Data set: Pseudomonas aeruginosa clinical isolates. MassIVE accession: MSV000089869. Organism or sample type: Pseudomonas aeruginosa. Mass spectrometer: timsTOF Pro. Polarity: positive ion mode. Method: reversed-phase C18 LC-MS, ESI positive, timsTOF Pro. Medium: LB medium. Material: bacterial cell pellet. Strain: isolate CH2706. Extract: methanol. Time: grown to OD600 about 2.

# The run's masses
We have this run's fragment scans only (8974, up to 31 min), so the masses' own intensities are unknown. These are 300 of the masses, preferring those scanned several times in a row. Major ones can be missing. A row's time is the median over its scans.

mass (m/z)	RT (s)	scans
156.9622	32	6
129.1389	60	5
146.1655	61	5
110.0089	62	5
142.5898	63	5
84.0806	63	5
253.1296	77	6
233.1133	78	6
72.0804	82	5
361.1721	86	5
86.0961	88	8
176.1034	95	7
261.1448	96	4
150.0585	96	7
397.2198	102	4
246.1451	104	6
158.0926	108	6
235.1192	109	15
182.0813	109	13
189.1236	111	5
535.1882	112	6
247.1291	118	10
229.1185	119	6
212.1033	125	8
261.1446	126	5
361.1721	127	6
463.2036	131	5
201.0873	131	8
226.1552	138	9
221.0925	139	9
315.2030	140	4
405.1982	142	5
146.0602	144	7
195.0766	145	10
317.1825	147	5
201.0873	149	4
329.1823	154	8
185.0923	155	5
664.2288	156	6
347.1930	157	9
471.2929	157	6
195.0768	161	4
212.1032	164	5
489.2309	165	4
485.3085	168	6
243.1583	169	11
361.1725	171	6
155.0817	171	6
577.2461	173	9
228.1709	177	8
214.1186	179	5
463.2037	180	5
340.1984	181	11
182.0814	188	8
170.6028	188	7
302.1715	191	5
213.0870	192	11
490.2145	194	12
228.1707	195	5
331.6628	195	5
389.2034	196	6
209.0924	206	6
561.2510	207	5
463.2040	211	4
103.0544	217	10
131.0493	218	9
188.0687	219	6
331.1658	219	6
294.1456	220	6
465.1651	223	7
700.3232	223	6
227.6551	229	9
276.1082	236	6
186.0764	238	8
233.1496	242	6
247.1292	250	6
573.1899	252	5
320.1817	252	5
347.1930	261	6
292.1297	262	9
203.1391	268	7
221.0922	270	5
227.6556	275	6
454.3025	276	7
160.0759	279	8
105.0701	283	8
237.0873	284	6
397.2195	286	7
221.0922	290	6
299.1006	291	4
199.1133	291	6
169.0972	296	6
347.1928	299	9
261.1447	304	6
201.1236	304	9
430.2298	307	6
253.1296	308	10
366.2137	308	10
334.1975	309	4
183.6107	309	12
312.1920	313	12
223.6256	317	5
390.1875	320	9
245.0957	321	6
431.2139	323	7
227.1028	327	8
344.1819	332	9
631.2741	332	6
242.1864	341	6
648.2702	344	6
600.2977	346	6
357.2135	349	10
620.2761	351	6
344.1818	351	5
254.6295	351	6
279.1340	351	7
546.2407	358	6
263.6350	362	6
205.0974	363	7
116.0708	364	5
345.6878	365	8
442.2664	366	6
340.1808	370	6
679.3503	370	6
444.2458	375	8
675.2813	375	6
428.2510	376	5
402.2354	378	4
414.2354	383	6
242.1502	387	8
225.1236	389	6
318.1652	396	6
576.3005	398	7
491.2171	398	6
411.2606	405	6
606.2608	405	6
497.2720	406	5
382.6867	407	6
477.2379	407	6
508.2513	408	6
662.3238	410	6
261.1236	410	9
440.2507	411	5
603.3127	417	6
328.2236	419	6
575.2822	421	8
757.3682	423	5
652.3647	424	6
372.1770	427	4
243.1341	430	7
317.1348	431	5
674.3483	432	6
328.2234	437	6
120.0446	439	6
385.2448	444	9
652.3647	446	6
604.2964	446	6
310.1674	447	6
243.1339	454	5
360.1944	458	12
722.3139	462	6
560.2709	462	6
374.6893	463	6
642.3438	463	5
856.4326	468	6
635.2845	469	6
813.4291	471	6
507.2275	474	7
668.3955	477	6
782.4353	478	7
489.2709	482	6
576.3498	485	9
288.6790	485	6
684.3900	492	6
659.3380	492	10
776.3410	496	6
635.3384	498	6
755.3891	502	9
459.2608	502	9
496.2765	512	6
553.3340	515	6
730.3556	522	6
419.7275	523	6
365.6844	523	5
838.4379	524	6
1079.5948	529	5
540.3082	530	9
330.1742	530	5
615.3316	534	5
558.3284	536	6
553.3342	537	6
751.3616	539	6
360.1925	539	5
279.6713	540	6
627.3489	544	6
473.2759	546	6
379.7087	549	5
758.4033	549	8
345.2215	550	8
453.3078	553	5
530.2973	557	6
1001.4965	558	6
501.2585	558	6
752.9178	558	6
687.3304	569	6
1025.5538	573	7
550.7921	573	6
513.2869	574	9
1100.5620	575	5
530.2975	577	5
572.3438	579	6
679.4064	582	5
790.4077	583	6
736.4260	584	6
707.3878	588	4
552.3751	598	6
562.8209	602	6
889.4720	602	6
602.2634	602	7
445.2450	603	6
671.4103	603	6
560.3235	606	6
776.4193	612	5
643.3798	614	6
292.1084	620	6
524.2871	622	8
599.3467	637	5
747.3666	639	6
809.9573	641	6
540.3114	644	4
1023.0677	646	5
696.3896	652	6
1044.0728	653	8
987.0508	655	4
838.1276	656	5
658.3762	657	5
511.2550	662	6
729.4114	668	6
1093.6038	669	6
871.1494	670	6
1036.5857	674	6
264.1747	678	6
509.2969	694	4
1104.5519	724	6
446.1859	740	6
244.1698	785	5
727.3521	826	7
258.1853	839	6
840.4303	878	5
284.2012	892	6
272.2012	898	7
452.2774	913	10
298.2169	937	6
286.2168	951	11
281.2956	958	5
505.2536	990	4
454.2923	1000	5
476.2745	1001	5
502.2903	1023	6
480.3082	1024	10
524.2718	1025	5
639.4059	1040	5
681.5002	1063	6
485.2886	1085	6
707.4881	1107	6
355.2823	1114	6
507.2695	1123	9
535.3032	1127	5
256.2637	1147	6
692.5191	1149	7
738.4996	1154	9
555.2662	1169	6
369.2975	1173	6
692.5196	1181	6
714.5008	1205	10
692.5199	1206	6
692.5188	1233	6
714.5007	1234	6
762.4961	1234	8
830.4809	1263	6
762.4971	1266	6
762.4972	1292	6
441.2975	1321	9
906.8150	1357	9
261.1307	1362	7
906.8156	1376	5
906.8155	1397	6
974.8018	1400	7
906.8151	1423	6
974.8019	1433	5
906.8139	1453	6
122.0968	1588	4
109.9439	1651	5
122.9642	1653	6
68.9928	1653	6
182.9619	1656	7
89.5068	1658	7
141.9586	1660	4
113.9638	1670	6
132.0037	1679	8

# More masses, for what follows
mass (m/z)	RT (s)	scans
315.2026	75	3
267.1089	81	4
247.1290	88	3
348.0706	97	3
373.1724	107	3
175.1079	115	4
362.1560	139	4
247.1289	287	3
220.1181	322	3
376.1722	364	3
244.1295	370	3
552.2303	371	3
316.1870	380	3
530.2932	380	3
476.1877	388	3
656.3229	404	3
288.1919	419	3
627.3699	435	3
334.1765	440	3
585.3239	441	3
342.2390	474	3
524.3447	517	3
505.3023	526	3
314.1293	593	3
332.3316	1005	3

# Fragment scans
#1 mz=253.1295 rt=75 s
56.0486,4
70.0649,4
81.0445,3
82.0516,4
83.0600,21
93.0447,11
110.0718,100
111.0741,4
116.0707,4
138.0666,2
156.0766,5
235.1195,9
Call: Tentatively Histidylproline, NC(Cc1c[nH]cn1)C(=O)N1CCCC1C(=O)O or a related isomer (C11H16N4O3, [M+H]+).
Assigned peaks:
- 235.1195: C11H15N4O2+ (H2O lost)
- 156.0766: C6H10N3O2+ (C5H7NO lost)
- 110.0718: C5H8N3+ (C6H9NO3 lost)
- 93.0447: C5H5N2+ (C6H12N2O3 lost)
- 83.0600: C4H7N2+ (C7H10N2O3 lost)
- 70.0649: C4H8N+ (C7H9N3O3 lost)
- 56.0486: C3H6N+ (C8H11N3O3 lost)
Structure candidates for C11H16N4O3 [M+H]+, most likely first:
- Histidylproline, NC(Cc1c[nH]cn1)C(=O)N1CCCC1C(=O)O: 43%
- Pro-His, O=C(O)C(Cc1cnc[nH]1)NC(=O)C1CCCN1: 3%
- something else: 54%

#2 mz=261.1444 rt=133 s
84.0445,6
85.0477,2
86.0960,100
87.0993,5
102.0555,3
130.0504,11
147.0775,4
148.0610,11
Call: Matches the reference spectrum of Leu-Glu. Formula C11H20N2O5, ion [M+H]+, structure CC(C)CC(N)C(=O)NC(CCC(=O)O)C(=O)O. The spectrum does not separate it from Isoleucylglutamate (CCC(C)C(N)C(=O)NC(CCC(=O)O)C(=O)O).
Assigned peaks:
- 148.0610: C5H10NO4+ (C6H11NO lost)
- 147.0775: C5H11N2O3+ (C6H10O2 lost)
- 130.0504: C5H8NO3+ (C6H13NO2 lost)
- 102.0555: C4H8NO2+ (C7H13NO3 lost)
- 86.0960: C5H12N+ (C6H9NO5 lost)
- 84.0445: C4H6NO+ (C7H15NO4 lost)

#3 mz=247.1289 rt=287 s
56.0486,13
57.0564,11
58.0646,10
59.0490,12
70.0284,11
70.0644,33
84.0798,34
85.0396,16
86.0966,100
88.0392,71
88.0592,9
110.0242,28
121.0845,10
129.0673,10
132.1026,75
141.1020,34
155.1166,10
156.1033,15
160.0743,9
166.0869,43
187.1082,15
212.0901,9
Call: C10H18N2O5, [M+H]+: aspartylleucine or an isomer (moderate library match). CC(C)CC(NC(=O)C(N)CC(=O)O)C(=O)O.
Assigned peaks:
- 187.1082: C8H15N2O3+ (C2H4O2 lost)
- 166.0869: C9H12NO2+
- 141.1020: C7H13N2O+ (C3H6O4 lost)
- 132.1026: C6H14NO2+ (C4H5NO3 lost)
- 110.0242: C5H4NO2+
- 88.0392: C3H6NO2+ (C7H13NO3 lost)
- 86.0966: C5H12N+ (C5H7NO5 lost)
- 85.0396: C3H5N2O+ (C7H14O4 lost)
- 70.0644: C4H8N+ (C6H11NO5 lost)
- 70.0284: C3H4NO+ (C7H15NO4 lost)
- 56.0486: C3H6N+ (C7H13NO5 lost)

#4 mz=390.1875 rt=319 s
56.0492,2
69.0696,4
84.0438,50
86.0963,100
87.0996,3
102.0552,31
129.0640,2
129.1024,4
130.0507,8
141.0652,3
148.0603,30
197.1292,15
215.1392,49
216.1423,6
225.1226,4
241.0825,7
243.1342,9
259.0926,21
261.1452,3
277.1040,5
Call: Tentatively Glu-Leu-Glu, CC(C)CC(NC(=O)C(N)CCC(=O)O)C(=O)NC(CCC(=O)O)C(=O)O or a related isomer (C16H27N3O8, [M+H]+). Likely class: Polypeptides.
Assigned peaks:
- 277.1040: C10H17N2O7+ (C6H11NO lost)
- 259.0926: C10H15N2O6+ (C6H13NO2 lost)
- 243.1342: C11H19N2O4+ (C5H9NO4 lost)
- 241.0825: C10H13N2O5+ (C6H15NO3 lost)
- 215.1392: C10H19N2O3+ (C6H9NO5 lost)
- 197.1292: C10H17N2O2+ (C6H11NO6 lost)
- 148.0603: C5H10NO4+
- 130.0507: C5H8NO3+
- 129.1024: C6H13N2O+
- 102.0552: C4H8NO2+
- 86.0963: C5H12N+
- 84.0438: C4H6NO+

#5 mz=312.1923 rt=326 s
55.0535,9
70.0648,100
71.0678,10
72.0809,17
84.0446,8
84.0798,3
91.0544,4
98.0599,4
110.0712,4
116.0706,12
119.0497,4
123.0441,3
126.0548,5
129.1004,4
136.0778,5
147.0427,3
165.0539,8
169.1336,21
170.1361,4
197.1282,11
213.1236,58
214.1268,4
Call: Formula C15H25N3O4, ion [M+H]+. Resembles Val-pro-pro (CC(C)C(N)C(=O)N1CCCC1C(=O)N1CCCC1C(=O)O) but not peak for peak; possibly an isomer.
Assigned peaks:
- 213.1236: C10H17N2O3+ (C5H9NO lost)
- 197.1282: C10H17N2O2+ (C5H9NO2 lost)
- 169.1336: C9H17N2O+ (C6H9NO3 lost)
- 116.0706: C5H10NO2+ (C10H16N2O2 lost)
- 72.0809: C4H10N+
- 70.0648: C4H8N+

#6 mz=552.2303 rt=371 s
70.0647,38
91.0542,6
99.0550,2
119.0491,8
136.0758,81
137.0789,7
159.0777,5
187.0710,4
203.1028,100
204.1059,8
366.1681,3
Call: Tentatively CC(NC(=O)C(N)CC(=O)O)C(=O)NC(Cc1ccc(O)cc1)C(=O)N1CCCC1C(=O)NC(CO)C(=O)O or a related isomer (C24H33N5O10, [M+H]+). Likely class: Polypeptides.
Assigned peaks:
- 203.1028: C8H15N2O4+
- 136.0758: C8H10NO+
- 119.0491: C8H7O+
- 91.0542: C7H7+
- 70.0647: C4H8N+
Structure candidates for C24H33N5O10 [M+H]+, most likely first:
- CC(NC(=O)C(N)CC(=O)O)C(=O)NC(Cc1ccc(O)cc1)C(=O)N1CCCC1C(=O)NC(CO)C(=O)O: 24%
- NCC(=O)NC(CCC(=O)O)C(=O)NC(Cc1ccc(O)cc1)C(=O)N1CCCC1C(=O)NC(CO)C(=O)O (in silico): 3%
- something else: 73%

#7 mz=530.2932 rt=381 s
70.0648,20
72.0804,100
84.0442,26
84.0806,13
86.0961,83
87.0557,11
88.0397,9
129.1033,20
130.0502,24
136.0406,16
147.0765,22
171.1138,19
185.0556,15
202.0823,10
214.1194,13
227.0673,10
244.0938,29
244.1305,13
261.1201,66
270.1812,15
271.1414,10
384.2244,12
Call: Tentatively CCC(C)C(N)C(=O)NCC(=O)NC(C(=O)NC(CC(N)=O)C(=O)NC(CCC(N)=O)C(=O)O)C(C)C or a related isomer (C22H39N7O8, [M+H]+).
Assigned peaks:
- 384.2244: C17H30N5O5+ (C5H10N2O3 lost)
- 270.1812: C13H24N3O3+
- 261.1201: C9H17N4O5+
- 244.1305: C11H14N7+
- 214.1194: C9H16N3O3+
- 202.0823: C7H12N3O4+
- 185.0556: C7H9N2O4+
- 171.1138: C8H15N2O2+
- 147.0765: C5H11N2O3+
- 130.0502: C5H8NO3+
- 129.1033: C6H13N2O+
- 88.0397: C3H6NO2+
- 87.0557: C3H7N2O+
- 86.0961: C5H12N+
- 84.0806: C5H10N+
- 84.0442: C4H6NO+
- 72.0804: C4H10N+
- 70.0648: C4H8N+
Structure candidates for C22H39N7O8 [M+H]+, most likely first:
- CCC(C)C(N)C(=O)NCC(=O)NC(C(=O)NC(CC(N)=O)C(=O)NC(CCC(N)=O)C(=O)O)C(C)C: 31%
- something else: 69%

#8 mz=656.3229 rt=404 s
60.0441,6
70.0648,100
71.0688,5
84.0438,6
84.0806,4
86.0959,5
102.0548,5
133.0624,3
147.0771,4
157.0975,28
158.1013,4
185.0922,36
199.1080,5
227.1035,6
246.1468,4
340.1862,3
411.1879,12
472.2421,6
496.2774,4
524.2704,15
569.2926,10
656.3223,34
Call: Tentatively CCC(C)C(NC(=O)C(CCC(=O)O)NC(=O)C1CCCN1C(=O)C1CCCN1C(=O)C(N)CO)C(=O)NC(CC(N)=O)C(=O)O or a related isomer (C28H45N7O11, [M+H]+).
Assigned peaks:
- 656.3223: C28H46N7O11+ (precursor)
- 569.2926: C25H41N6O9+ (C3H5NO2 lost)
- 524.2704: C24H38N5O8+ (C4H8N2O3 lost)
- 199.1080: C9H15N2O3+
- 185.0922: C8H13N2O3+
- 157.0975: C7H13N2O2+
- 102.0548: C4H8NO2+
- 86.0959: C5H12N+
- 84.0438: C4H6NO+
- 70.0648: C4H8N+
- 60.0441: C2H6NO+
Structure candidates for C28H45N7O11 [M+H]+, most likely first:
- CCC(C)C(NC(=O)C(CCC(=O)O)NC(=O)C1CCCN1C(=O)C1CCCN1C(=O)C(N)CO)C(=O)NC(CC(N)=O)C(=O)O: 20%
- something else: 80%

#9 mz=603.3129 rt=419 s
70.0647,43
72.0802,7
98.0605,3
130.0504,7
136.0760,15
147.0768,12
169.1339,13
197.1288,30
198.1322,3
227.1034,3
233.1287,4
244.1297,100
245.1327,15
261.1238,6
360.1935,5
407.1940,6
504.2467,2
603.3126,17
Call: [M+H]+ of C29H42N6O8; probably CC(C)C(N)C(=O)N1CCCC1C(=O)NC(Cc1ccc(O)cc1)C(=O)N1CCCC1C(=O)NC(CCC(N)=O)C(=O)O or a near isomer. Likely class: Polypeptides.
Assigned peaks:
- 603.3126: C29H43N6O8+ (precursor)
- 407.1940: C19H27N4O6+ (C10H16N2O2 lost)
- 261.1238: C14H17N2O3+
- 244.1297: C10H18N3O4+
- 197.1288: C10H17N2O2+
- 169.1339: C9H17N2O+
- 147.0768: C5H11N2O3+
- 136.0760: C8H10NO+
- 130.0504: C5H8NO3+
- 72.0802: C4H10N+
- 70.0647: C4H8N+

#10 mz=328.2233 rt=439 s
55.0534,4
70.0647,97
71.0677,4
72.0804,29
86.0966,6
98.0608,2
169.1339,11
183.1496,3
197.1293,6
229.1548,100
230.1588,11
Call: Tentatively Diprotin B, CC(C)CC(NC(=O)C1CCCN1C(=O)C(N)C(C)C)C(=O)O or a related isomer (C16H29N3O4, [M+H]+).
Assigned peaks:
- 229.1548: C11H21N2O3+ (C5H9NO lost)
- 197.1293: C10H17N2O2+ (C6H13NO2 lost)
- 169.1339: C9H17N2O+ (C7H13NO3 lost)
- 86.0966: C5H12N+
- 72.0804: C4H10N+
- 70.0647: C4H8N+
- 55.0534: C4H7+
Structure candidates for C16H29N3O4 [M+H]+, most likely first:
- Diprotin B, CC(C)CC(NC(=O)C1CCCN1C(=O)C(N)C(C)C)C(=O)O: 30%
- CCC(C)C(NC(=O)C1CCCN1C(=O)C(N)C(C)C)C(=O)O: 11%
- something else: 59%

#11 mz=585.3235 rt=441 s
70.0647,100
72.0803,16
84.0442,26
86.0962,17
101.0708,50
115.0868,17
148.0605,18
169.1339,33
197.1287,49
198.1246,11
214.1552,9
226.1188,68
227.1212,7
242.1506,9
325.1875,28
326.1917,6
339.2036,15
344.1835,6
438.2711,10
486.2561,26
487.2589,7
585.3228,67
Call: Tentatively CC(C)CC(NC(=O)C(CCC(N)=O)NC(=O)C1CCCN1C(=O)C(N)C(C)C)C(=O)NC(CCC(=O)O)C(=O)O or a related isomer (C26H44N6O9, [M+H]+).
Assigned peaks:
- 585.3228: C26H45N6O9+ (precursor)
- 486.2561: C21H36N5O8+ (C5H9NO lost)
- 339.2036: C16H27N4O4+
- 325.1875: C15H25N4O4+
- 242.1506: C11H20N3O3+
- 226.1188: C10H16N3O3+
- 214.1552: C10H20N3O2+
- 198.1246: C9H16N3O2+
- 197.1287: C10H17N2O2+
- 169.1339: C9H17N2O+
- 148.0605: C5H10NO4+
- 115.0868: C5H11N2O+
- 101.0708: C4H9N2O+
- 86.0962: C5H12N+
- 84.0442: C4H6NO+
- 72.0803: C4H10N+
- 70.0647: C4H8N+
Structure candidates for C26H44N6O9 [M+H]+, most likely first:
- CC(C)CC(NC(=O)C(CCC(N)=O)NC(=O)C1CCCN1C(=O)C(N)C(C)C)C(=O)NC(CCC(=O)O)C(=O)O: 36%
- something else: 64%

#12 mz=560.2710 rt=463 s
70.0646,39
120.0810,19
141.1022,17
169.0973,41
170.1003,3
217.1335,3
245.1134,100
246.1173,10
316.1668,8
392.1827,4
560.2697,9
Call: [M+H]+ of C27H37N5O8; probably CC(N)C(=O)N1CCCC1C(=O)NC(Cc1ccccc1)C(=O)N1CCCC1C(=O)NC(CCC(=O)O)C(=O)O or a near isomer. Likely class: Polypeptides.
Assigned peaks:
- 560.2697: C27H38N5O8+ (precursor)
- 392.1827: C19H26N3O6+ (C8H12N2O2 lost)
- 316.1668: C17H22N3O3+
- 245.1134: C10H17N2O5+
- 169.0973: C8H13N2O2+
- 141.1022: C7H13N2O+
- 120.0810: C8H10N+
- 70.0646: C4H8N+

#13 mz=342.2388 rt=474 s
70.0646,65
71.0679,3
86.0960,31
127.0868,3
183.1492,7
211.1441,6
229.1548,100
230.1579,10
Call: Level 2: diprotin A | C17H31N3O4 | [M+H]+ | CCC(C)C(N)C(=O)N1CCCC1C(=O)NC(C(=O)O)C(C)CC No standard was run, so an isomer is possible.
Assigned peaks:
- 229.1548: C11H21N2O3+ (C6H11NO lost)
- 211.1441: C11H19N2O2+ (C6H13NO2 lost)
- 183.1492: C10H19N2O+ (C7H13NO3 lost)
- 86.0960: C5H12N+
- 70.0646: C4H8N+

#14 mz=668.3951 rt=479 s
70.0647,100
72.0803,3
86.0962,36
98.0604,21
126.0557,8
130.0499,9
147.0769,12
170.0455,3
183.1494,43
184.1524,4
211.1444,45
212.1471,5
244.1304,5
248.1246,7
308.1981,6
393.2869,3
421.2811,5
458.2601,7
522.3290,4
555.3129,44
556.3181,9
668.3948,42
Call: Tentatively CCC(C)C(N)C(=O)N1CCCC1C(=O)N1CCCC1C(=O)NC(CC(C)C)C(=O)NC(C(=O)NC(CCC(N)=O)C(=O)O)C(C)O or a related isomer (C31H53N7O9, [M+H]+).
Assigned peaks:
- 668.3948: C31H54N7O9+ (precursor)
- 555.3129: C25H43N6O8+ (C6H11NO lost)
- 458.2601: C20H36N5O7+
- 308.1981: C16H26N3O3+
- 248.1246: C9H18N3O5+
- 211.1444: C11H19N2O2+
- 183.1494: C10H19N2O+
- 147.0769: C5H11N2O3+
- 130.0499: C5H8NO3+
- 126.0557: C6H8NO2+
- 98.0604: C5H8NO+
- 86.0962: C5H12N+
- 70.0647: C4H8N+
Structure candidates for C31H53N7O9 [M+H]+, most likely first:
- CCC(C)C(N)C(=O)N1CCCC1C(=O)N1CCCC1C(=O)NC(CC(C)C)C(=O)NC(C(=O)NC(CCC(N)=O)C(=O)O)C(C)O: 20%
- something else: 80%

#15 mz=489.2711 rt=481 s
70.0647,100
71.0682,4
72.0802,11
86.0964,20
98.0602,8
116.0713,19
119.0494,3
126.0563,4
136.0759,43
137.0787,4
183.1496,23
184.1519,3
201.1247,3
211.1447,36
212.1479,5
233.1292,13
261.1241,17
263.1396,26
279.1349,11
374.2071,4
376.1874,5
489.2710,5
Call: Tentatively CC(C)CC(N)C(=O)N1CCCC1C(=O)NC(Cc1ccc(O)cc1)C(=O)N1CCCC1C(=O)O or a related isomer (C25H36N4O6, [M+H]+). Likely class: Polypeptides.
Assigned peaks:
- 489.2710: C25H37N4O6+ (precursor)
- 376.1874: C19H26N3O5+ (C6H11NO lost)
- 374.2071: C20H28N3O4+ (C5H9NO2 lost)
- 279.1349: C14H19N2O4+
- 263.1396: C14H19N2O3+
- 261.1241: C14H17N2O3+
- 233.1292: C13H17N2O2+
- 211.1447: C11H19N2O2+
- 183.1496: C10H19N2O+
- 136.0759: C8H10NO+
- 116.0713: C5H10NO2+
- 98.0602: C5H8NO+
- 86.0964: C5H12N+
- 72.0802: C4H10N+
- 70.0647: C4H8N+

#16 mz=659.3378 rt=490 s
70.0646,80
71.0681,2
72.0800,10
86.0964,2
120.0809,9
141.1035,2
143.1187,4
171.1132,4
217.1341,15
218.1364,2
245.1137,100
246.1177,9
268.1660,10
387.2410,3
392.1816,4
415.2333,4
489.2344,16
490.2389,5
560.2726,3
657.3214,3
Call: [M+H]+ of C32H46N6O9; probably CC(NC(=O)C(N)C(C)C)C(=O)N1CCCC1C(=O)NC(Cc1ccccc1)C(=O)N1CCCC1C(=O)NC(CCC(=O)O)C(=O)O or a near isomer. Likely class: Carboxylic acids and derivatives.
Assigned peaks:
- 489.2344: C24H33N4O7+ (C8H14N2O2 lost)
- 268.1660: C13H22N3O3+
- 245.1137: C10H17N2O5+
- 217.1341: C13H17N2O+
- 171.1132: C8H15N2O2+
- 120.0809: C8H10N+
- 72.0800: C4H10N+
- 70.0646: C4H8N+

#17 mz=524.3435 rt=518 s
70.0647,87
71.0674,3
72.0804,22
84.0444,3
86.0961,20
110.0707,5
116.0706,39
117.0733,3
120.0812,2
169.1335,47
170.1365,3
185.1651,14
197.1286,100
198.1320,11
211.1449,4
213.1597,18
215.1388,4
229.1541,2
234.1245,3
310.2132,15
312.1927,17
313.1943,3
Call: Tentatively CC(C)CC(NC(=O)C(N)C(C)C)C(=O)N1CCCC1C(=O)NC(C(=O)N1CCCC1C(=O)O)C(C)C or a related isomer (C26H45N5O6, [M+H]+).
Assigned peaks:
- 312.1927: C15H26N3O4+
- 310.2132: C16H28N3O3+
- 215.1388: C10H19N2O3+
- 213.1597: C11H21N2O2+
- 197.1286: C10H17N2O2+
- 185.1651: C10H21N2O+
- 169.1335: C9H17N2O+
- 116.0706: C5H10NO2+
- 110.0707: C5H8N3+
- 86.0961: C5H12N+
- 72.0804: C4H10N+
- 70.0647: C4H8N+

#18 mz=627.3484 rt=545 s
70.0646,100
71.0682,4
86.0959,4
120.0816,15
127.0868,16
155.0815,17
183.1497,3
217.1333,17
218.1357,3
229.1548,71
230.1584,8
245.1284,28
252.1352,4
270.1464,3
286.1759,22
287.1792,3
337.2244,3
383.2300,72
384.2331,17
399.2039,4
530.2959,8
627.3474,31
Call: [M+H]+ of C32H46N6O7; probably Isoleucine, L-prolyl-phenylalanyl-prolylglycyl-prolyl-, CCC(C)C(NC(=O)C1CCCN1C(=O)CNC(=O)C1CCCN1C(=O)C(Cc1ccccc1)NC(=O)C1CCCN1)C(=O)O or a near isomer.
Assigned peaks:
- 627.3474: C32H47N6O7+ (precursor)
- 530.2959: C27H40N5O6+ (C5H7NO lost)
- 399.2039: C21H27N4O4+
- 383.2300: C18H31N4O5+
- 286.1759: C13H24N3O4+
- 252.1352: C12H18N3O3+
- 245.1284: C14H17N2O2+
- 229.1548: C11H21N2O3+
- 217.1333: C13H17N2O+
- 155.0815: C7H11N2O2+
- 127.0868: C6H11N2O+
- 120.0816: C8H10N+
- 70.0646: C4H8N+

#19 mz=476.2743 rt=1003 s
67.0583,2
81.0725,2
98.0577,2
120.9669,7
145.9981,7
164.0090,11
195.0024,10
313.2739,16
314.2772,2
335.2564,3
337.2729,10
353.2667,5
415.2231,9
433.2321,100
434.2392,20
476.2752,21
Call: C21H44NO7P, [M+Na]+: LPE 16:0 or an isomer (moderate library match).
Assigned peaks:
- 476.2752: C21H44NNaO7P+ (precursor)
- 433.2321: C19H39NaO7P+ (C2H5N lost)
- 415.2231: C19H37NaO6P+ (C2H7NO lost)
- 353.2667: C19H38NaO4+ (C2H6NO3P lost)
- 335.2564: C19H36NaO3+ (C2H8NO4P lost)
- 313.2739: C19H37O3+ (C2H7NNaO4P lost)
- 195.0024: C3H9NaO6P+
- 164.0090: C2H8NNaO4P+
- 145.9981: C2H6NNaO3P+

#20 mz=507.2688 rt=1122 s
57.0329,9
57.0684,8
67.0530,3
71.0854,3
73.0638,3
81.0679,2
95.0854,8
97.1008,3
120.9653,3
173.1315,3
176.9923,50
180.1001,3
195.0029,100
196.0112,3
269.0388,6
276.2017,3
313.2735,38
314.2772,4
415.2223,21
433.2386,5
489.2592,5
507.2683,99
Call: Probably LPG 16:0, C22H45O9P, as [M+Na]+.
Assigned peaks:
- 507.2683: C22H45NaO9P+ (precursor)
- 489.2592: C22H43NaO8P+ (H2O lost)
- 415.2223: C19H37NaO6P+ (C3H8O3 lost)
- 313.2735: C19H37O3+ (C3H8NaO6P lost)
- 195.0029: C3H9NaO6P+
- 176.9923: C3H7NaO5P+
- 95.0854: C7H11+
- 57.0329: C3H5O+

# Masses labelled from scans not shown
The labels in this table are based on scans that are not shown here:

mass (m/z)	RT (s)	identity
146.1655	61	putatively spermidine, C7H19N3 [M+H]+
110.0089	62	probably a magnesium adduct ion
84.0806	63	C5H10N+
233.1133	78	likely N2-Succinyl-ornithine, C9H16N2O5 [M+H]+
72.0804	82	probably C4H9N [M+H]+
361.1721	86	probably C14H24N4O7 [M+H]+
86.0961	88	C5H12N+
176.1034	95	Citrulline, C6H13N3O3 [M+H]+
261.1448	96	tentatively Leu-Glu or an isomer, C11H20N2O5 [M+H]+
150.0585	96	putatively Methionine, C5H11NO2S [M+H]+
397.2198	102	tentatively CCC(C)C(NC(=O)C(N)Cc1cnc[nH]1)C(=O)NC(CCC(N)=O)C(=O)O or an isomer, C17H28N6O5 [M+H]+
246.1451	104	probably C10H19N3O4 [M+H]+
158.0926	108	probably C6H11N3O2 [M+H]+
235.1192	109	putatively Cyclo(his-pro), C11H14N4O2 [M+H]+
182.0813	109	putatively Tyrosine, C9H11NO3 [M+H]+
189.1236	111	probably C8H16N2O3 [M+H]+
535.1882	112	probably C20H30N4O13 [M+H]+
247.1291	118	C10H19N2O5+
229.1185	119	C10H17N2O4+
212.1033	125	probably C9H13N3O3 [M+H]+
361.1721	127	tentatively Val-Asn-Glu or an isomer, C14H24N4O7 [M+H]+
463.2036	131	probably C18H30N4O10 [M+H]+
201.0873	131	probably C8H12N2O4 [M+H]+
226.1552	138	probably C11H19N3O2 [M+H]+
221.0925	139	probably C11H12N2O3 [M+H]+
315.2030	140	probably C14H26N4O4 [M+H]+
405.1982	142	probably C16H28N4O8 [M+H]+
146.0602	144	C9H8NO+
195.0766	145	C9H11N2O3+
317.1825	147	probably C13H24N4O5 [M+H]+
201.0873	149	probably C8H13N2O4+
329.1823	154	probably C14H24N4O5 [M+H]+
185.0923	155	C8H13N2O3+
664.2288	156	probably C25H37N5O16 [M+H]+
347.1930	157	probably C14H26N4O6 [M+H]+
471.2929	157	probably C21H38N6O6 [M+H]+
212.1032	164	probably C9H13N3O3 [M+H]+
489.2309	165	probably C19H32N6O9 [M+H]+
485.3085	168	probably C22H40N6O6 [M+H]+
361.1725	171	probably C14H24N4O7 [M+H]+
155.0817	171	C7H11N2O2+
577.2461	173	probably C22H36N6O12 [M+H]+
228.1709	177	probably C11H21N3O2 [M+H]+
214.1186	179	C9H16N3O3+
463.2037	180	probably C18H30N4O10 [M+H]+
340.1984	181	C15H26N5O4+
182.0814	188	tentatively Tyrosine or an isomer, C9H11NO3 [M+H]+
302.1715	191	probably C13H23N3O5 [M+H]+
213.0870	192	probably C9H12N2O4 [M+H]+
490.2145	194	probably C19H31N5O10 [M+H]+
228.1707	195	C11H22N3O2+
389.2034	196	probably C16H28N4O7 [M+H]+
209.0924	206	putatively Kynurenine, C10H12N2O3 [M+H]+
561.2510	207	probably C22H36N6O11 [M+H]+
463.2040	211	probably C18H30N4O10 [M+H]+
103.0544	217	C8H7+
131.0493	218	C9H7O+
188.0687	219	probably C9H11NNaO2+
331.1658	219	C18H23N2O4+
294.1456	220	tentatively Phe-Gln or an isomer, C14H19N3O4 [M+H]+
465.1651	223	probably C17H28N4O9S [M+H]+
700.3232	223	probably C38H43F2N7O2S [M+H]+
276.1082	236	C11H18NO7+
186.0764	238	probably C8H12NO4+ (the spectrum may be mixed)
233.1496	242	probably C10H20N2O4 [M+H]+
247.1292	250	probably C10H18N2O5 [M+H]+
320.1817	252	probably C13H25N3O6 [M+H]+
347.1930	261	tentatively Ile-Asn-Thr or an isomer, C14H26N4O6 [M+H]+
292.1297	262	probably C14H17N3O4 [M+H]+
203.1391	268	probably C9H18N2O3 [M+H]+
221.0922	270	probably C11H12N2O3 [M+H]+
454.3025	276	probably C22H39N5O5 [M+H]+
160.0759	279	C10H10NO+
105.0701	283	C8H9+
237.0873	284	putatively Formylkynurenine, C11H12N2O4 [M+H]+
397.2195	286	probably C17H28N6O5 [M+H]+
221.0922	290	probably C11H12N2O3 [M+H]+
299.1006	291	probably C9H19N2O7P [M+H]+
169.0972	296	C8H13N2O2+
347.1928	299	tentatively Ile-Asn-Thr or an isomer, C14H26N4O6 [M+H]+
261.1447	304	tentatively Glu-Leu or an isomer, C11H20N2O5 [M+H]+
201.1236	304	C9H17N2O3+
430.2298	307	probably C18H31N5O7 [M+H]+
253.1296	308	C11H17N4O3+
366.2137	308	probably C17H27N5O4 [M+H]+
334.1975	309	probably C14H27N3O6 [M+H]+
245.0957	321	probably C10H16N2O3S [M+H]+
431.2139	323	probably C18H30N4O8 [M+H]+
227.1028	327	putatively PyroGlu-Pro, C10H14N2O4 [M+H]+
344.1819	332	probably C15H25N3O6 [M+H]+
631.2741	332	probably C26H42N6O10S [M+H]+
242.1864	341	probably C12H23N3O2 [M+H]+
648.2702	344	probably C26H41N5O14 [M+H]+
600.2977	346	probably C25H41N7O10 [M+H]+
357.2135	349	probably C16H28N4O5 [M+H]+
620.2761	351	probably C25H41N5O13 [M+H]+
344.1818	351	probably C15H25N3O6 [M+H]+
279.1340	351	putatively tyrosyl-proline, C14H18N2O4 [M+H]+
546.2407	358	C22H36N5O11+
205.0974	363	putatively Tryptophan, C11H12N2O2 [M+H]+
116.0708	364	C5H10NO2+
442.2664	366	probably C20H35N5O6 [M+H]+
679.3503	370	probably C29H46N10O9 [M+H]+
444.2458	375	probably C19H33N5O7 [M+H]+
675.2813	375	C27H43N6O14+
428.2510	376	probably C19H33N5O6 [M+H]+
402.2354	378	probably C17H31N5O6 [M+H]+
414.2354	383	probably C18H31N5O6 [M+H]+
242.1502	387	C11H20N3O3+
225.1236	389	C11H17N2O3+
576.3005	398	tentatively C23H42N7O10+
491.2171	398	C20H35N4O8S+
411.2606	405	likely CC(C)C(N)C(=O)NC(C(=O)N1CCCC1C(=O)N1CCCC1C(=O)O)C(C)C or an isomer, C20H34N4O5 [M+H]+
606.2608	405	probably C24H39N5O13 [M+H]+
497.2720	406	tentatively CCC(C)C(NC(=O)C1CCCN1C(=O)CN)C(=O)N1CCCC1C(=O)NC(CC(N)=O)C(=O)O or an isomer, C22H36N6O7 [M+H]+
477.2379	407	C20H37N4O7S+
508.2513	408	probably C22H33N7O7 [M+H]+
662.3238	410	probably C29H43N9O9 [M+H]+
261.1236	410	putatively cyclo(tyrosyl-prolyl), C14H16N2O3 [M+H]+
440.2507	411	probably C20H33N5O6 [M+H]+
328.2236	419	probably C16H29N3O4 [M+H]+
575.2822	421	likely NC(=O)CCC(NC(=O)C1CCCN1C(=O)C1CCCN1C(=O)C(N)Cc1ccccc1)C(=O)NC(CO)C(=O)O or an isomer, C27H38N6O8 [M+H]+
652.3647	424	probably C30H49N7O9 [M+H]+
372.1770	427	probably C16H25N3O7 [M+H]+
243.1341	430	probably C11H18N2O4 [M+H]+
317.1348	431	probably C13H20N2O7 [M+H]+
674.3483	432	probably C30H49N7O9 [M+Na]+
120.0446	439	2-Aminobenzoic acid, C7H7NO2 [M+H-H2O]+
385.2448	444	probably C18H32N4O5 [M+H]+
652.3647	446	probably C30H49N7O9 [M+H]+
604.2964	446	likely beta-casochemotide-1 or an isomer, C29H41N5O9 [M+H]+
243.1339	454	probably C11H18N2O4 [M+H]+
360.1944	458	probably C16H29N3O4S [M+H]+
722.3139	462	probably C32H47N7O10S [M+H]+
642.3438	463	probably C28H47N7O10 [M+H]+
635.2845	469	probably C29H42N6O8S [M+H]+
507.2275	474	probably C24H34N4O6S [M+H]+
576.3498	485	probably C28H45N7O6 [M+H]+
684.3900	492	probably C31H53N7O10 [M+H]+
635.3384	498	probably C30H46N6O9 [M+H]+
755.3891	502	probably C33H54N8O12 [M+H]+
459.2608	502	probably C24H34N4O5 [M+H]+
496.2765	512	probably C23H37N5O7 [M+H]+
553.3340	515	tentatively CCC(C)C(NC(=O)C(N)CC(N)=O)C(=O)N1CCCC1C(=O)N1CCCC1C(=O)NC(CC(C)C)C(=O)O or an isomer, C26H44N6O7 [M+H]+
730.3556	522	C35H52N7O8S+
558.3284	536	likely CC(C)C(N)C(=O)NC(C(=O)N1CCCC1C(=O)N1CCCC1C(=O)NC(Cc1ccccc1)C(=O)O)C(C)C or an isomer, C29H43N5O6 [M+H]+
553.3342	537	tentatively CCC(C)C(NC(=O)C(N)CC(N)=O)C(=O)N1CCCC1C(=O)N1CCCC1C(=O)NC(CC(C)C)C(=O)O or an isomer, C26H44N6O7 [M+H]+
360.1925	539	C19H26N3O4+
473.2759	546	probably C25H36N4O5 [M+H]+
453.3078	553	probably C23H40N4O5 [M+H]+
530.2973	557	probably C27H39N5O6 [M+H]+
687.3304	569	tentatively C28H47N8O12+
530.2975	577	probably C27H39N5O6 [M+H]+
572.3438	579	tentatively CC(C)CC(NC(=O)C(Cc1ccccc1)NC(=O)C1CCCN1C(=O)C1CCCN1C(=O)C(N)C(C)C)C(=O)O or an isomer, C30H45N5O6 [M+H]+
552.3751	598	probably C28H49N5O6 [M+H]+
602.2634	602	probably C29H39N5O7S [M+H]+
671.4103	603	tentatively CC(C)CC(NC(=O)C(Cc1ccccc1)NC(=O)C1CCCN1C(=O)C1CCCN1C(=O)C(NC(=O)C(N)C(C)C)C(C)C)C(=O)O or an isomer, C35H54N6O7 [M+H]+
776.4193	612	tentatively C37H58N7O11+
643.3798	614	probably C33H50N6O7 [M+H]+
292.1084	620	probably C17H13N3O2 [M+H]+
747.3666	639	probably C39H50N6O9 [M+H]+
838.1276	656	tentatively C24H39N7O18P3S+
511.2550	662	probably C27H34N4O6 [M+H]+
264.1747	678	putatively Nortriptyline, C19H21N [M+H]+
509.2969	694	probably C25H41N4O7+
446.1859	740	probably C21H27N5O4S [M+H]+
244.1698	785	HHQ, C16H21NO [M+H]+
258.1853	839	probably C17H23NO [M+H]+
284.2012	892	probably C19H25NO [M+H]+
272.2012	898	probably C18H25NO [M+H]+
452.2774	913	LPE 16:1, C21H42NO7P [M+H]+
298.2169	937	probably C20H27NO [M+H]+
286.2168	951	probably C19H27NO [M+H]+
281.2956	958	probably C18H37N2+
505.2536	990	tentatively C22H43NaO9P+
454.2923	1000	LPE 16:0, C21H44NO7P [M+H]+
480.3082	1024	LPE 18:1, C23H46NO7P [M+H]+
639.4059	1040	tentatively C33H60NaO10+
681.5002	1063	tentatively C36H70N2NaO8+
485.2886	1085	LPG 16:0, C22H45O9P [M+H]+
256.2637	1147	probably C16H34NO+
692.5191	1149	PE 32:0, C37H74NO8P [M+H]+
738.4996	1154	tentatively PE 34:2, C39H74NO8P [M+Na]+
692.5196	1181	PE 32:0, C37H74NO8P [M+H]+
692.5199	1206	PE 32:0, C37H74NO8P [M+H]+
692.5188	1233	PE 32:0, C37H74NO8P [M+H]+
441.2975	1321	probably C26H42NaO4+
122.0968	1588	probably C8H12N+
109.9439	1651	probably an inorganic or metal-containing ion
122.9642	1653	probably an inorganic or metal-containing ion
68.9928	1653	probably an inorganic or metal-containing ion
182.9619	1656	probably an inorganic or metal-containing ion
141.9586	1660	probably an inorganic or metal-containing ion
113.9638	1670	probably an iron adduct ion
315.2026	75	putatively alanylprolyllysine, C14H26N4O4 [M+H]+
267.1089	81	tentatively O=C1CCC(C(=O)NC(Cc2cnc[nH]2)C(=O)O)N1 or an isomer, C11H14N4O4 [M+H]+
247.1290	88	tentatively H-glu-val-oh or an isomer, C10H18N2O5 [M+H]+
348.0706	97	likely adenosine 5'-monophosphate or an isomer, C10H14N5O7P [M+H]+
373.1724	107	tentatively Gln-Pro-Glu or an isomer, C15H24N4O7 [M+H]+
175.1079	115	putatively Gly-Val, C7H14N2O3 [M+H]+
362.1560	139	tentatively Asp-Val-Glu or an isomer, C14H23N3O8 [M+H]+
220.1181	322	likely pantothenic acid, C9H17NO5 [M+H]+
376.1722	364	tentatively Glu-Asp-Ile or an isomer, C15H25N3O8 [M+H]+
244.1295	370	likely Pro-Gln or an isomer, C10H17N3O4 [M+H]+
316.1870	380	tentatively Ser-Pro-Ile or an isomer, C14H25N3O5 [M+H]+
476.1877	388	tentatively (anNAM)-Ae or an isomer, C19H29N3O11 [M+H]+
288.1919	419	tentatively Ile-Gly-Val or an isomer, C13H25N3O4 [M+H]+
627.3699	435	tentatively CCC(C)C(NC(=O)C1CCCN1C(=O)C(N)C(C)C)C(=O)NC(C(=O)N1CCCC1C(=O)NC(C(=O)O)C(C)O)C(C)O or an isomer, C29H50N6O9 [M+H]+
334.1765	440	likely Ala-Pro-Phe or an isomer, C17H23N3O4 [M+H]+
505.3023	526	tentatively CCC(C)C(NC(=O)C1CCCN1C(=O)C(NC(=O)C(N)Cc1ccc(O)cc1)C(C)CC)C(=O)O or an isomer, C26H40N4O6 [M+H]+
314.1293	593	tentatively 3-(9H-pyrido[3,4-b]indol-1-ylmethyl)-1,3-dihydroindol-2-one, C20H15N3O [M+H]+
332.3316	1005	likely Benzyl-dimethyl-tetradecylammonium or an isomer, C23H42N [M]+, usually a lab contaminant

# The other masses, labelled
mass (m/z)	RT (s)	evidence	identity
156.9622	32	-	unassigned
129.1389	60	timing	probably [M+H-NH3]+ of the molecule that gives 146.1655 (putatively spermidine)
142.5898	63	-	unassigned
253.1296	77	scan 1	tentatively Histidylproline or an isomer, C11H16N4O3 [M+H]+
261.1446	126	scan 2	putatively Leu-Glu or an isomer, C11H20N2O5 [M+H]+
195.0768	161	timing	probably [M+H-NH3]+ of the molecule that gives 212.1032 (C9H13N3O3)
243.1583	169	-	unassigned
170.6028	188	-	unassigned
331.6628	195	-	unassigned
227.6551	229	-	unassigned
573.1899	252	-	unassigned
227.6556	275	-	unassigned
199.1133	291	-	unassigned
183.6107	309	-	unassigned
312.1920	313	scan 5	tentatively Val-pro-pro or an isomer, C15H25N3O4 [M+H]+
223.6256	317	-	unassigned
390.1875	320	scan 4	tentatively Glu-Leu-Glu or an isomer, C16H27N3O8 [M+H]+
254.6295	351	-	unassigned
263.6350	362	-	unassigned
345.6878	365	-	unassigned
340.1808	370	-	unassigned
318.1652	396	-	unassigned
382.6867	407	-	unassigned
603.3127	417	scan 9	likely CC(C)C(N)C(=O)N1CCCC1C(=O)NC(Cc1ccc(O)cc1)C(=O)N1CCCC1C(=O)NC(CCC(N)=O)C(=O)O or an isomer, C29H42N6O8 [M+H]+
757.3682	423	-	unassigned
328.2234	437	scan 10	tentatively Diprotin B or an isomer, C16H29N3O4 [M+H]+
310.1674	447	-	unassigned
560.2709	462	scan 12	likely CC(N)C(=O)N1CCCC1C(=O)NC(Cc1ccccc1)C(=O)N1CCCC1C(=O)NC(CCC(=O)O)C(=O)O or an isomer, C27H37N5O8 [M+H]+
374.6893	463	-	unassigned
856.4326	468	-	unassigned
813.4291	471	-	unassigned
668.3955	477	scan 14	tentatively CCC(C)C(N)C(=O)N1CCCC1C(=O)N1CCCC1C(=O)NC(CC(C)C)C(=O)NC(C(=O)NC(CCC(N)=O)C(=O)O)C(C)O or an isomer, C31H53N7O9 [M+H]+
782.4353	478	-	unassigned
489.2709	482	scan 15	tentatively CC(C)CC(N)C(=O)N1CCCC1C(=O)NC(Cc1ccc(O)cc1)C(=O)N1CCCC1C(=O)O or an isomer, C25H36N4O6 [M+H]+
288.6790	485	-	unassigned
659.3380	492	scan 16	likely CC(NC(=O)C(N)C(C)C)C(=O)N1CCCC1C(=O)NC(Cc1ccccc1)C(=O)N1CCCC1C(=O)NC(CCC(=O)O)C(=O)O or an isomer, C32H46N6O9 [M+H]+
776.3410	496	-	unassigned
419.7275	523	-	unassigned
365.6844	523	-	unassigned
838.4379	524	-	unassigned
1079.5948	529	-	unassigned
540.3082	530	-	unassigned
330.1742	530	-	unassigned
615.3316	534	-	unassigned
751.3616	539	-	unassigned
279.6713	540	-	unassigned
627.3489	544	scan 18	likely Isoleucine, L-prolyl-phenylalanyl-prolylglycyl-prolyl- or an isomer, C32H46N6O7 [M+H]+
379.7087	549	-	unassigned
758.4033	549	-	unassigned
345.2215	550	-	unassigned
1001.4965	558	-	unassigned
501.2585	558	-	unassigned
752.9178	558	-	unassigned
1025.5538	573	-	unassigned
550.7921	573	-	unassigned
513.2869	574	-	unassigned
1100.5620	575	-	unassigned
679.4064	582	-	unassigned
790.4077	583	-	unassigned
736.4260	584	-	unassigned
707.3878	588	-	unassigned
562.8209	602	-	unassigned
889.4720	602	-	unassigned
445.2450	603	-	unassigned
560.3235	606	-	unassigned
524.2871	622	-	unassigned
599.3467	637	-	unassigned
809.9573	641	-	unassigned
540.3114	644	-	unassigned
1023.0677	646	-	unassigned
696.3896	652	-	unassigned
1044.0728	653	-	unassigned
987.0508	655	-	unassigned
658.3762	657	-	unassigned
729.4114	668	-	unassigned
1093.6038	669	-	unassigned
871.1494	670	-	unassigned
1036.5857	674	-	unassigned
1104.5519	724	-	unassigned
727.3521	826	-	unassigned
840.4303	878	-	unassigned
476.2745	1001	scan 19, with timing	probably [M+Na]+ of the molecule that gives 454.2923 (LPE 16:0)
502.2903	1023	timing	probably [M+Na]+ of the molecule that gives 480.3082 (LPE 18:1)
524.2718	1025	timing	probably [M+2Na-H]+ of the molecule that gives 480.3082 (LPE 18:1)
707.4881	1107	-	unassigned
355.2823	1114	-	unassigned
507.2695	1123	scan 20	likely LPG 16:0, C22H45O9P [M+Na]+
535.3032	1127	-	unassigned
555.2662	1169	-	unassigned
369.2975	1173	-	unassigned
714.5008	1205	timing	probably [M+Na]+ of the molecule that gives 692.5199 (PE 32:0)
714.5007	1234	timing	probably [M+Na]+ of the molecule that gives 692.5188 (PE 32:0)
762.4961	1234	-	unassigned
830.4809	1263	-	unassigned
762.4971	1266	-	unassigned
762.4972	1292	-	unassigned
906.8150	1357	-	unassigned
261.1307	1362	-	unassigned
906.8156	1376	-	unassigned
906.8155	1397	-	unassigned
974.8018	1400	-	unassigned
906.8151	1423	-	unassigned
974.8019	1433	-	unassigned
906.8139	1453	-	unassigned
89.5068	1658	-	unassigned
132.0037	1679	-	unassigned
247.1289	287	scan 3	tentatively aspartylleucine or an isomer, C10H18N2O5 [M+H]+
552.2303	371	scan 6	tentatively CC(NC(=O)C(N)CC(=O)O)C(=O)NC(Cc1ccc(O)cc1)C(=O)N1CCCC1C(=O)NC(CO)C(=O)O or an isomer, C24H33N5O10 [M+H]+
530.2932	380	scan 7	tentatively CCC(C)C(N)C(=O)NCC(=O)NC(C(=O)NC(CC(N)=O)C(=O)NC(CCC(N)=O)C(=O)O)C(C)C or an isomer, C22H39N7O8 [M+H]+
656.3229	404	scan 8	tentatively CCC(C)C(NC(=O)C(CCC(=O)O)NC(=O)C1CCCN1C(=O)C1CCCN1C(=O)C(N)CO)C(=O)NC(CC(N)=O)C(=O)O or an isomer, C28H45N7O11 [M+H]+
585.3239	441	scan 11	tentatively CC(C)CC(NC(=O)C(CCC(N)=O)NC(=O)C1CCCN1C(=O)C(N)C(C)C)C(=O)NC(CCC(=O)O)C(=O)O or an isomer, C26H44N6O9 [M+H]+
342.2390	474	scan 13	putatively diprotin A or an isomer, C17H31N3O4 [M+H]+
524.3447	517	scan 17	tentatively CC(C)CC(NC(=O)C(N)C(C)C)C(=O)N1CCCC1C(=O)NC(C(=O)N1CCCC1C(=O)O)C(C)C or an isomer, C26H45N5O6 [M+H]+

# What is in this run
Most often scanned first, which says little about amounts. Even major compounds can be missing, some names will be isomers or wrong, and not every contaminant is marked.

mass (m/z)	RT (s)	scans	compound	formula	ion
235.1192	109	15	putatively Cyclo(his-pro)	C11H14N4O2	[M+H]+
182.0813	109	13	putatively Tyrosine	C9H11NO3	[M+H]+
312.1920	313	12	tentatively Val-pro-pro or an isomer	C15H25N3O4	[M+H]+
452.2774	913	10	LPE 16:1	C21H42NO7P	[M+H]+
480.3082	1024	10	LPE 18:1	C23H46NO7P	[M+H]+
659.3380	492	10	likely CC(NC(=O)C(N)C(C)C)C(=O)N1CCCC1C(=O)NC(Cc1ccccc1)C(=O)N1CCCC1C(=O)NC(CCC(=O)O)C(=O)O or an isomer	C32H46N6O9	[M+H]+
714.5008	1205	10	PE 32:0	C37H74NO8P	probably [M+Na]+
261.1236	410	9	putatively cyclo(tyrosyl-prolyl)	C14H16N2O3	[M+H]+
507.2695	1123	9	likely LPG 16:0	C22H45O9P	[M+Na]+
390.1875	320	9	tentatively Glu-Leu-Glu or an isomer	C16H27N3O8	[M+H]+
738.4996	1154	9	tentatively PE 34:2	C39H74NO8P	[M+Na]+
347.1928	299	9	tentatively Ile-Asn-Thr or an isomer	C14H26N4O6	[M+H]+
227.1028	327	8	putatively PyroGlu-Pro	C10H14N2O4	[M+H]+
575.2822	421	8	likely NC(=O)CCC(NC(=O)C1CCCN1C(=O)C1CCCN1C(=O)C(N)Cc1ccccc1)C(=O)NC(CO)C(=O)O or an isomer	C27H38N6O8	[M+H]+
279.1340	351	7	putatively tyrosyl-proline	C14H18N2O4	[M+H]+
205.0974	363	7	putatively Tryptophan	C11H12N2O2	[M+H]+
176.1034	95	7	Citrulline	C6H13N3O3	[M+H]+
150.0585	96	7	putatively Methionine	C5H11NO2S	[M+H]+
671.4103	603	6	tentatively CC(C)CC(NC(=O)C(Cc1ccccc1)NC(=O)C1CCCN1C(=O)C1CCCN1C(=O)C(NC(=O)C(N)C(C)C)C(C)C)C(=O)O or an isomer	C35H54N6O7	[M+H]+
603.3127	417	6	likely CC(C)C(N)C(=O)N1CCCC1C(=O)NC(Cc1ccc(O)cc1)C(=O)N1CCCC1C(=O)NC(CCC(N)=O)C(=O)O or an isomer	C29H42N6O8	[M+H]+
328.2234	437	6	tentatively Diprotin B or an isomer	C16H29N3O4	[M+H]+
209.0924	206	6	putatively Kynurenine	C10H12N2O3	[M+H]+
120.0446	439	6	2-Aminobenzoic acid	C7H7NO2	[M+H-H2O]+
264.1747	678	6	putatively Nortriptyline	C19H21N	[M+H]+
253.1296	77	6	tentatively Histidylproline or an isomer	C11H16N4O3	[M+H]+
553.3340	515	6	tentatively CCC(C)C(NC(=O)C(N)CC(N)=O)C(=O)N1CCCC1C(=O)N1CCCC1C(=O)NC(CC(C)C)C(=O)O or an isomer	C26H44N6O7	[M+H]+
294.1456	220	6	tentatively Phe-Gln or an isomer	C14H19N3O4	[M+H]+
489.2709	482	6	tentatively CC(C)CC(N)C(=O)N1CCCC1C(=O)NC(Cc1ccc(O)cc1)C(=O)N1CCCC1C(=O)O or an isomer	C25H36N4O6	[M+H]+
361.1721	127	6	tentatively Val-Asn-Glu or an isomer	C14H24N4O7	[M+H]+
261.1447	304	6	tentatively Glu-Leu or an isomer	C11H20N2O5	[M+H]+
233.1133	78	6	likely N2-Succinyl-ornithine	C9H16N2O5	[M+H]+
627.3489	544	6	likely Isoleucine, L-prolyl-phenylalanyl-prolylglycyl-prolyl- or an isomer	C32H46N6O7	[M+H]+
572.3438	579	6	tentatively CC(C)CC(NC(=O)C(Cc1ccccc1)NC(=O)C1CCCN1C(=O)C1CCCN1C(=O)C(N)C(C)C)C(=O)O or an isomer	C30H45N5O6	[M+H]+
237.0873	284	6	putatively Formylkynurenine	C11H12N2O4	[M+H]+
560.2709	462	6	likely CC(N)C(=O)N1CCCC1C(=O)NC(Cc1ccccc1)C(=O)N1CCCC1C(=O)NC(CCC(=O)O)C(=O)O or an isomer	C27H37N5O8	[M+H]+
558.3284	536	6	likely CC(C)C(N)C(=O)NC(C(=O)N1CCCC1C(=O)N1CCCC1C(=O)NC(Cc1ccccc1)C(=O)O)C(C)C or an isomer	C29H43N5O6	[M+H]+
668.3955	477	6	tentatively CCC(C)C(N)C(=O)N1CCCC1C(=O)N1CCCC1C(=O)NC(CC(C)C)C(=O)NC(C(=O)NC(CCC(N)=O)C(=O)O)C(C)O or an isomer	C31H53N7O9	[M+H]+
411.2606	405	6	likely CC(C)C(N)C(=O)NC(C(=O)N1CCCC1C(=O)N1CCCC1C(=O)O)C(C)C or an isomer	C20H34N4O5	[M+H]+
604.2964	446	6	likely beta-casochemotide-1 or an isomer	C29H41N5O9	[M+H]+
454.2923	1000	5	LPE 16:0	C21H44NO7P	[M+H]+
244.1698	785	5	HHQ	C16H21NO	[M+H]+
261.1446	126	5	putatively Leu-Glu or an isomer	C11H20N2O5	[M+H]+
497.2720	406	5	tentatively CCC(C)C(NC(=O)C1CCCN1C(=O)CN)C(=O)N1CCCC1C(=O)NC(CC(N)=O)C(=O)O or an isomer	C22H36N6O7	[M+H]+
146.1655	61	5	putatively spermidine	C7H19N3	[M+H]+
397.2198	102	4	tentatively CCC(C)C(NC(=O)C(N)Cc1cnc[nH]1)C(=O)NC(CCC(N)=O)C(=O)O or an isomer	C17H28N6O5	[M+H]+
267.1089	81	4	tentatively O=C1CCC(C(=O)NC(Cc2cnc[nH]2)C(=O)O)N1 or an isomer	C11H14N4O4	[M+H]+
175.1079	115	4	putatively Gly-Val	C7H14N2O3	[M+H]+
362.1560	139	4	tentatively Asp-Val-Glu or an isomer	C14H23N3O8	[M+H]+
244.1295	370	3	likely Pro-Gln or an isomer	C10H17N3O4	[M+H]+
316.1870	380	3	tentatively Ser-Pro-Ile or an isomer	C14H25N3O5	[M+H]+
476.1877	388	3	tentatively (anNAM)-Ae or an isomer	C19H29N3O11	[M+H]+
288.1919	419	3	tentatively Ile-Gly-Val or an isomer	C13H25N3O4	[M+H]+
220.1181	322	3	likely pantothenic acid	C9H17NO5	[M+H]+
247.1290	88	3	tentatively H-glu-val-oh or an isomer	C10H18N2O5	[M+H]+
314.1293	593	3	tentatively 3-(9H-pyrido[3,4-b]indol-1-ylmethyl)-1,3-dihydroindol-2-one	C20H15N3O	[M+H]+
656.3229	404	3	tentatively CCC(C)C(NC(=O)C(CCC(=O)O)NC(=O)C1CCCN1C(=O)C1CCCN1C(=O)C(N)CO)C(=O)NC(CC(N)=O)C(=O)O or an isomer	C28H45N7O11	[M+H]+
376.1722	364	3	tentatively Glu-Asp-Ile or an isomer	C15H25N3O8	[M+H]+
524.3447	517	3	tentatively CC(C)CC(NC(=O)C(N)C(C)C)C(=O)N1CCCC1C(=O)NC(C(=O)N1CCCC1C(=O)O)C(C)C or an isomer	C26H45N5O6	[M+H]+
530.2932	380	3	tentatively CCC(C)C(N)C(=O)NCC(=O)NC(C(=O)NC(CC(N)=O)C(=O)NC(CCC(N)=O)C(=O)O)C(C)C or an isomer	C22H39N7O8	[M+H]+
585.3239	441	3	tentatively CC(C)CC(NC(=O)C(CCC(N)=O)NC(=O)C1CCCN1C(=O)C(N)C(C)C)C(=O)NC(CCC(=O)O)C(=O)O or an isomer	C26H44N6O9	[M+H]+
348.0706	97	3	likely adenosine 5'-monophosphate or an isomer	C10H14N5O7P	[M+H]+
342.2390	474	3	putatively diprotin A or an isomer	C17H31N3O4	[M+H]+
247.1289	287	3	tentatively aspartylleucine or an isomer	C10H18N2O5	[M+H]+
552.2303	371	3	tentatively CC(NC(=O)C(N)CC(=O)O)C(=O)NC(Cc1ccc(O)cc1)C(=O)N1CCCC1C(=O)NC(CO)C(=O)O or an isomer	C24H33N5O10	[M+H]+
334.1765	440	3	likely Ala-Pro-Phe or an isomer	C17H23N3O4	[M+H]+
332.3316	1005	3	likely Benzyl-dimethyl-tetradecylammonium or an isomer, usually a lab contaminant	C23H42N	[M]+
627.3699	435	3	tentatively CCC(C)C(NC(=O)C1CCCN1C(=O)C(N)C(C)C)C(=O)NC(C(=O)N1CCCC1C(=O)NC(C(=O)O)C(C)O)C(C)O or an isomer	C29H50N6O9	[M+H]+
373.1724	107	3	tentatively Gln-Pro-Glu or an isomer	C15H24N4O7	[M+H]+
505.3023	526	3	tentatively CCC(C)C(NC(=O)C1CCCN1C(=O)C(NC(=O)C(N)Cc1ccc(O)cc1)C(C)CC)C(=O)O or an isomer	C26H40N4O6	[M+H]+
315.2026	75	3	putatively alanylprolyllysine	C14H26N4O4	[M+H]+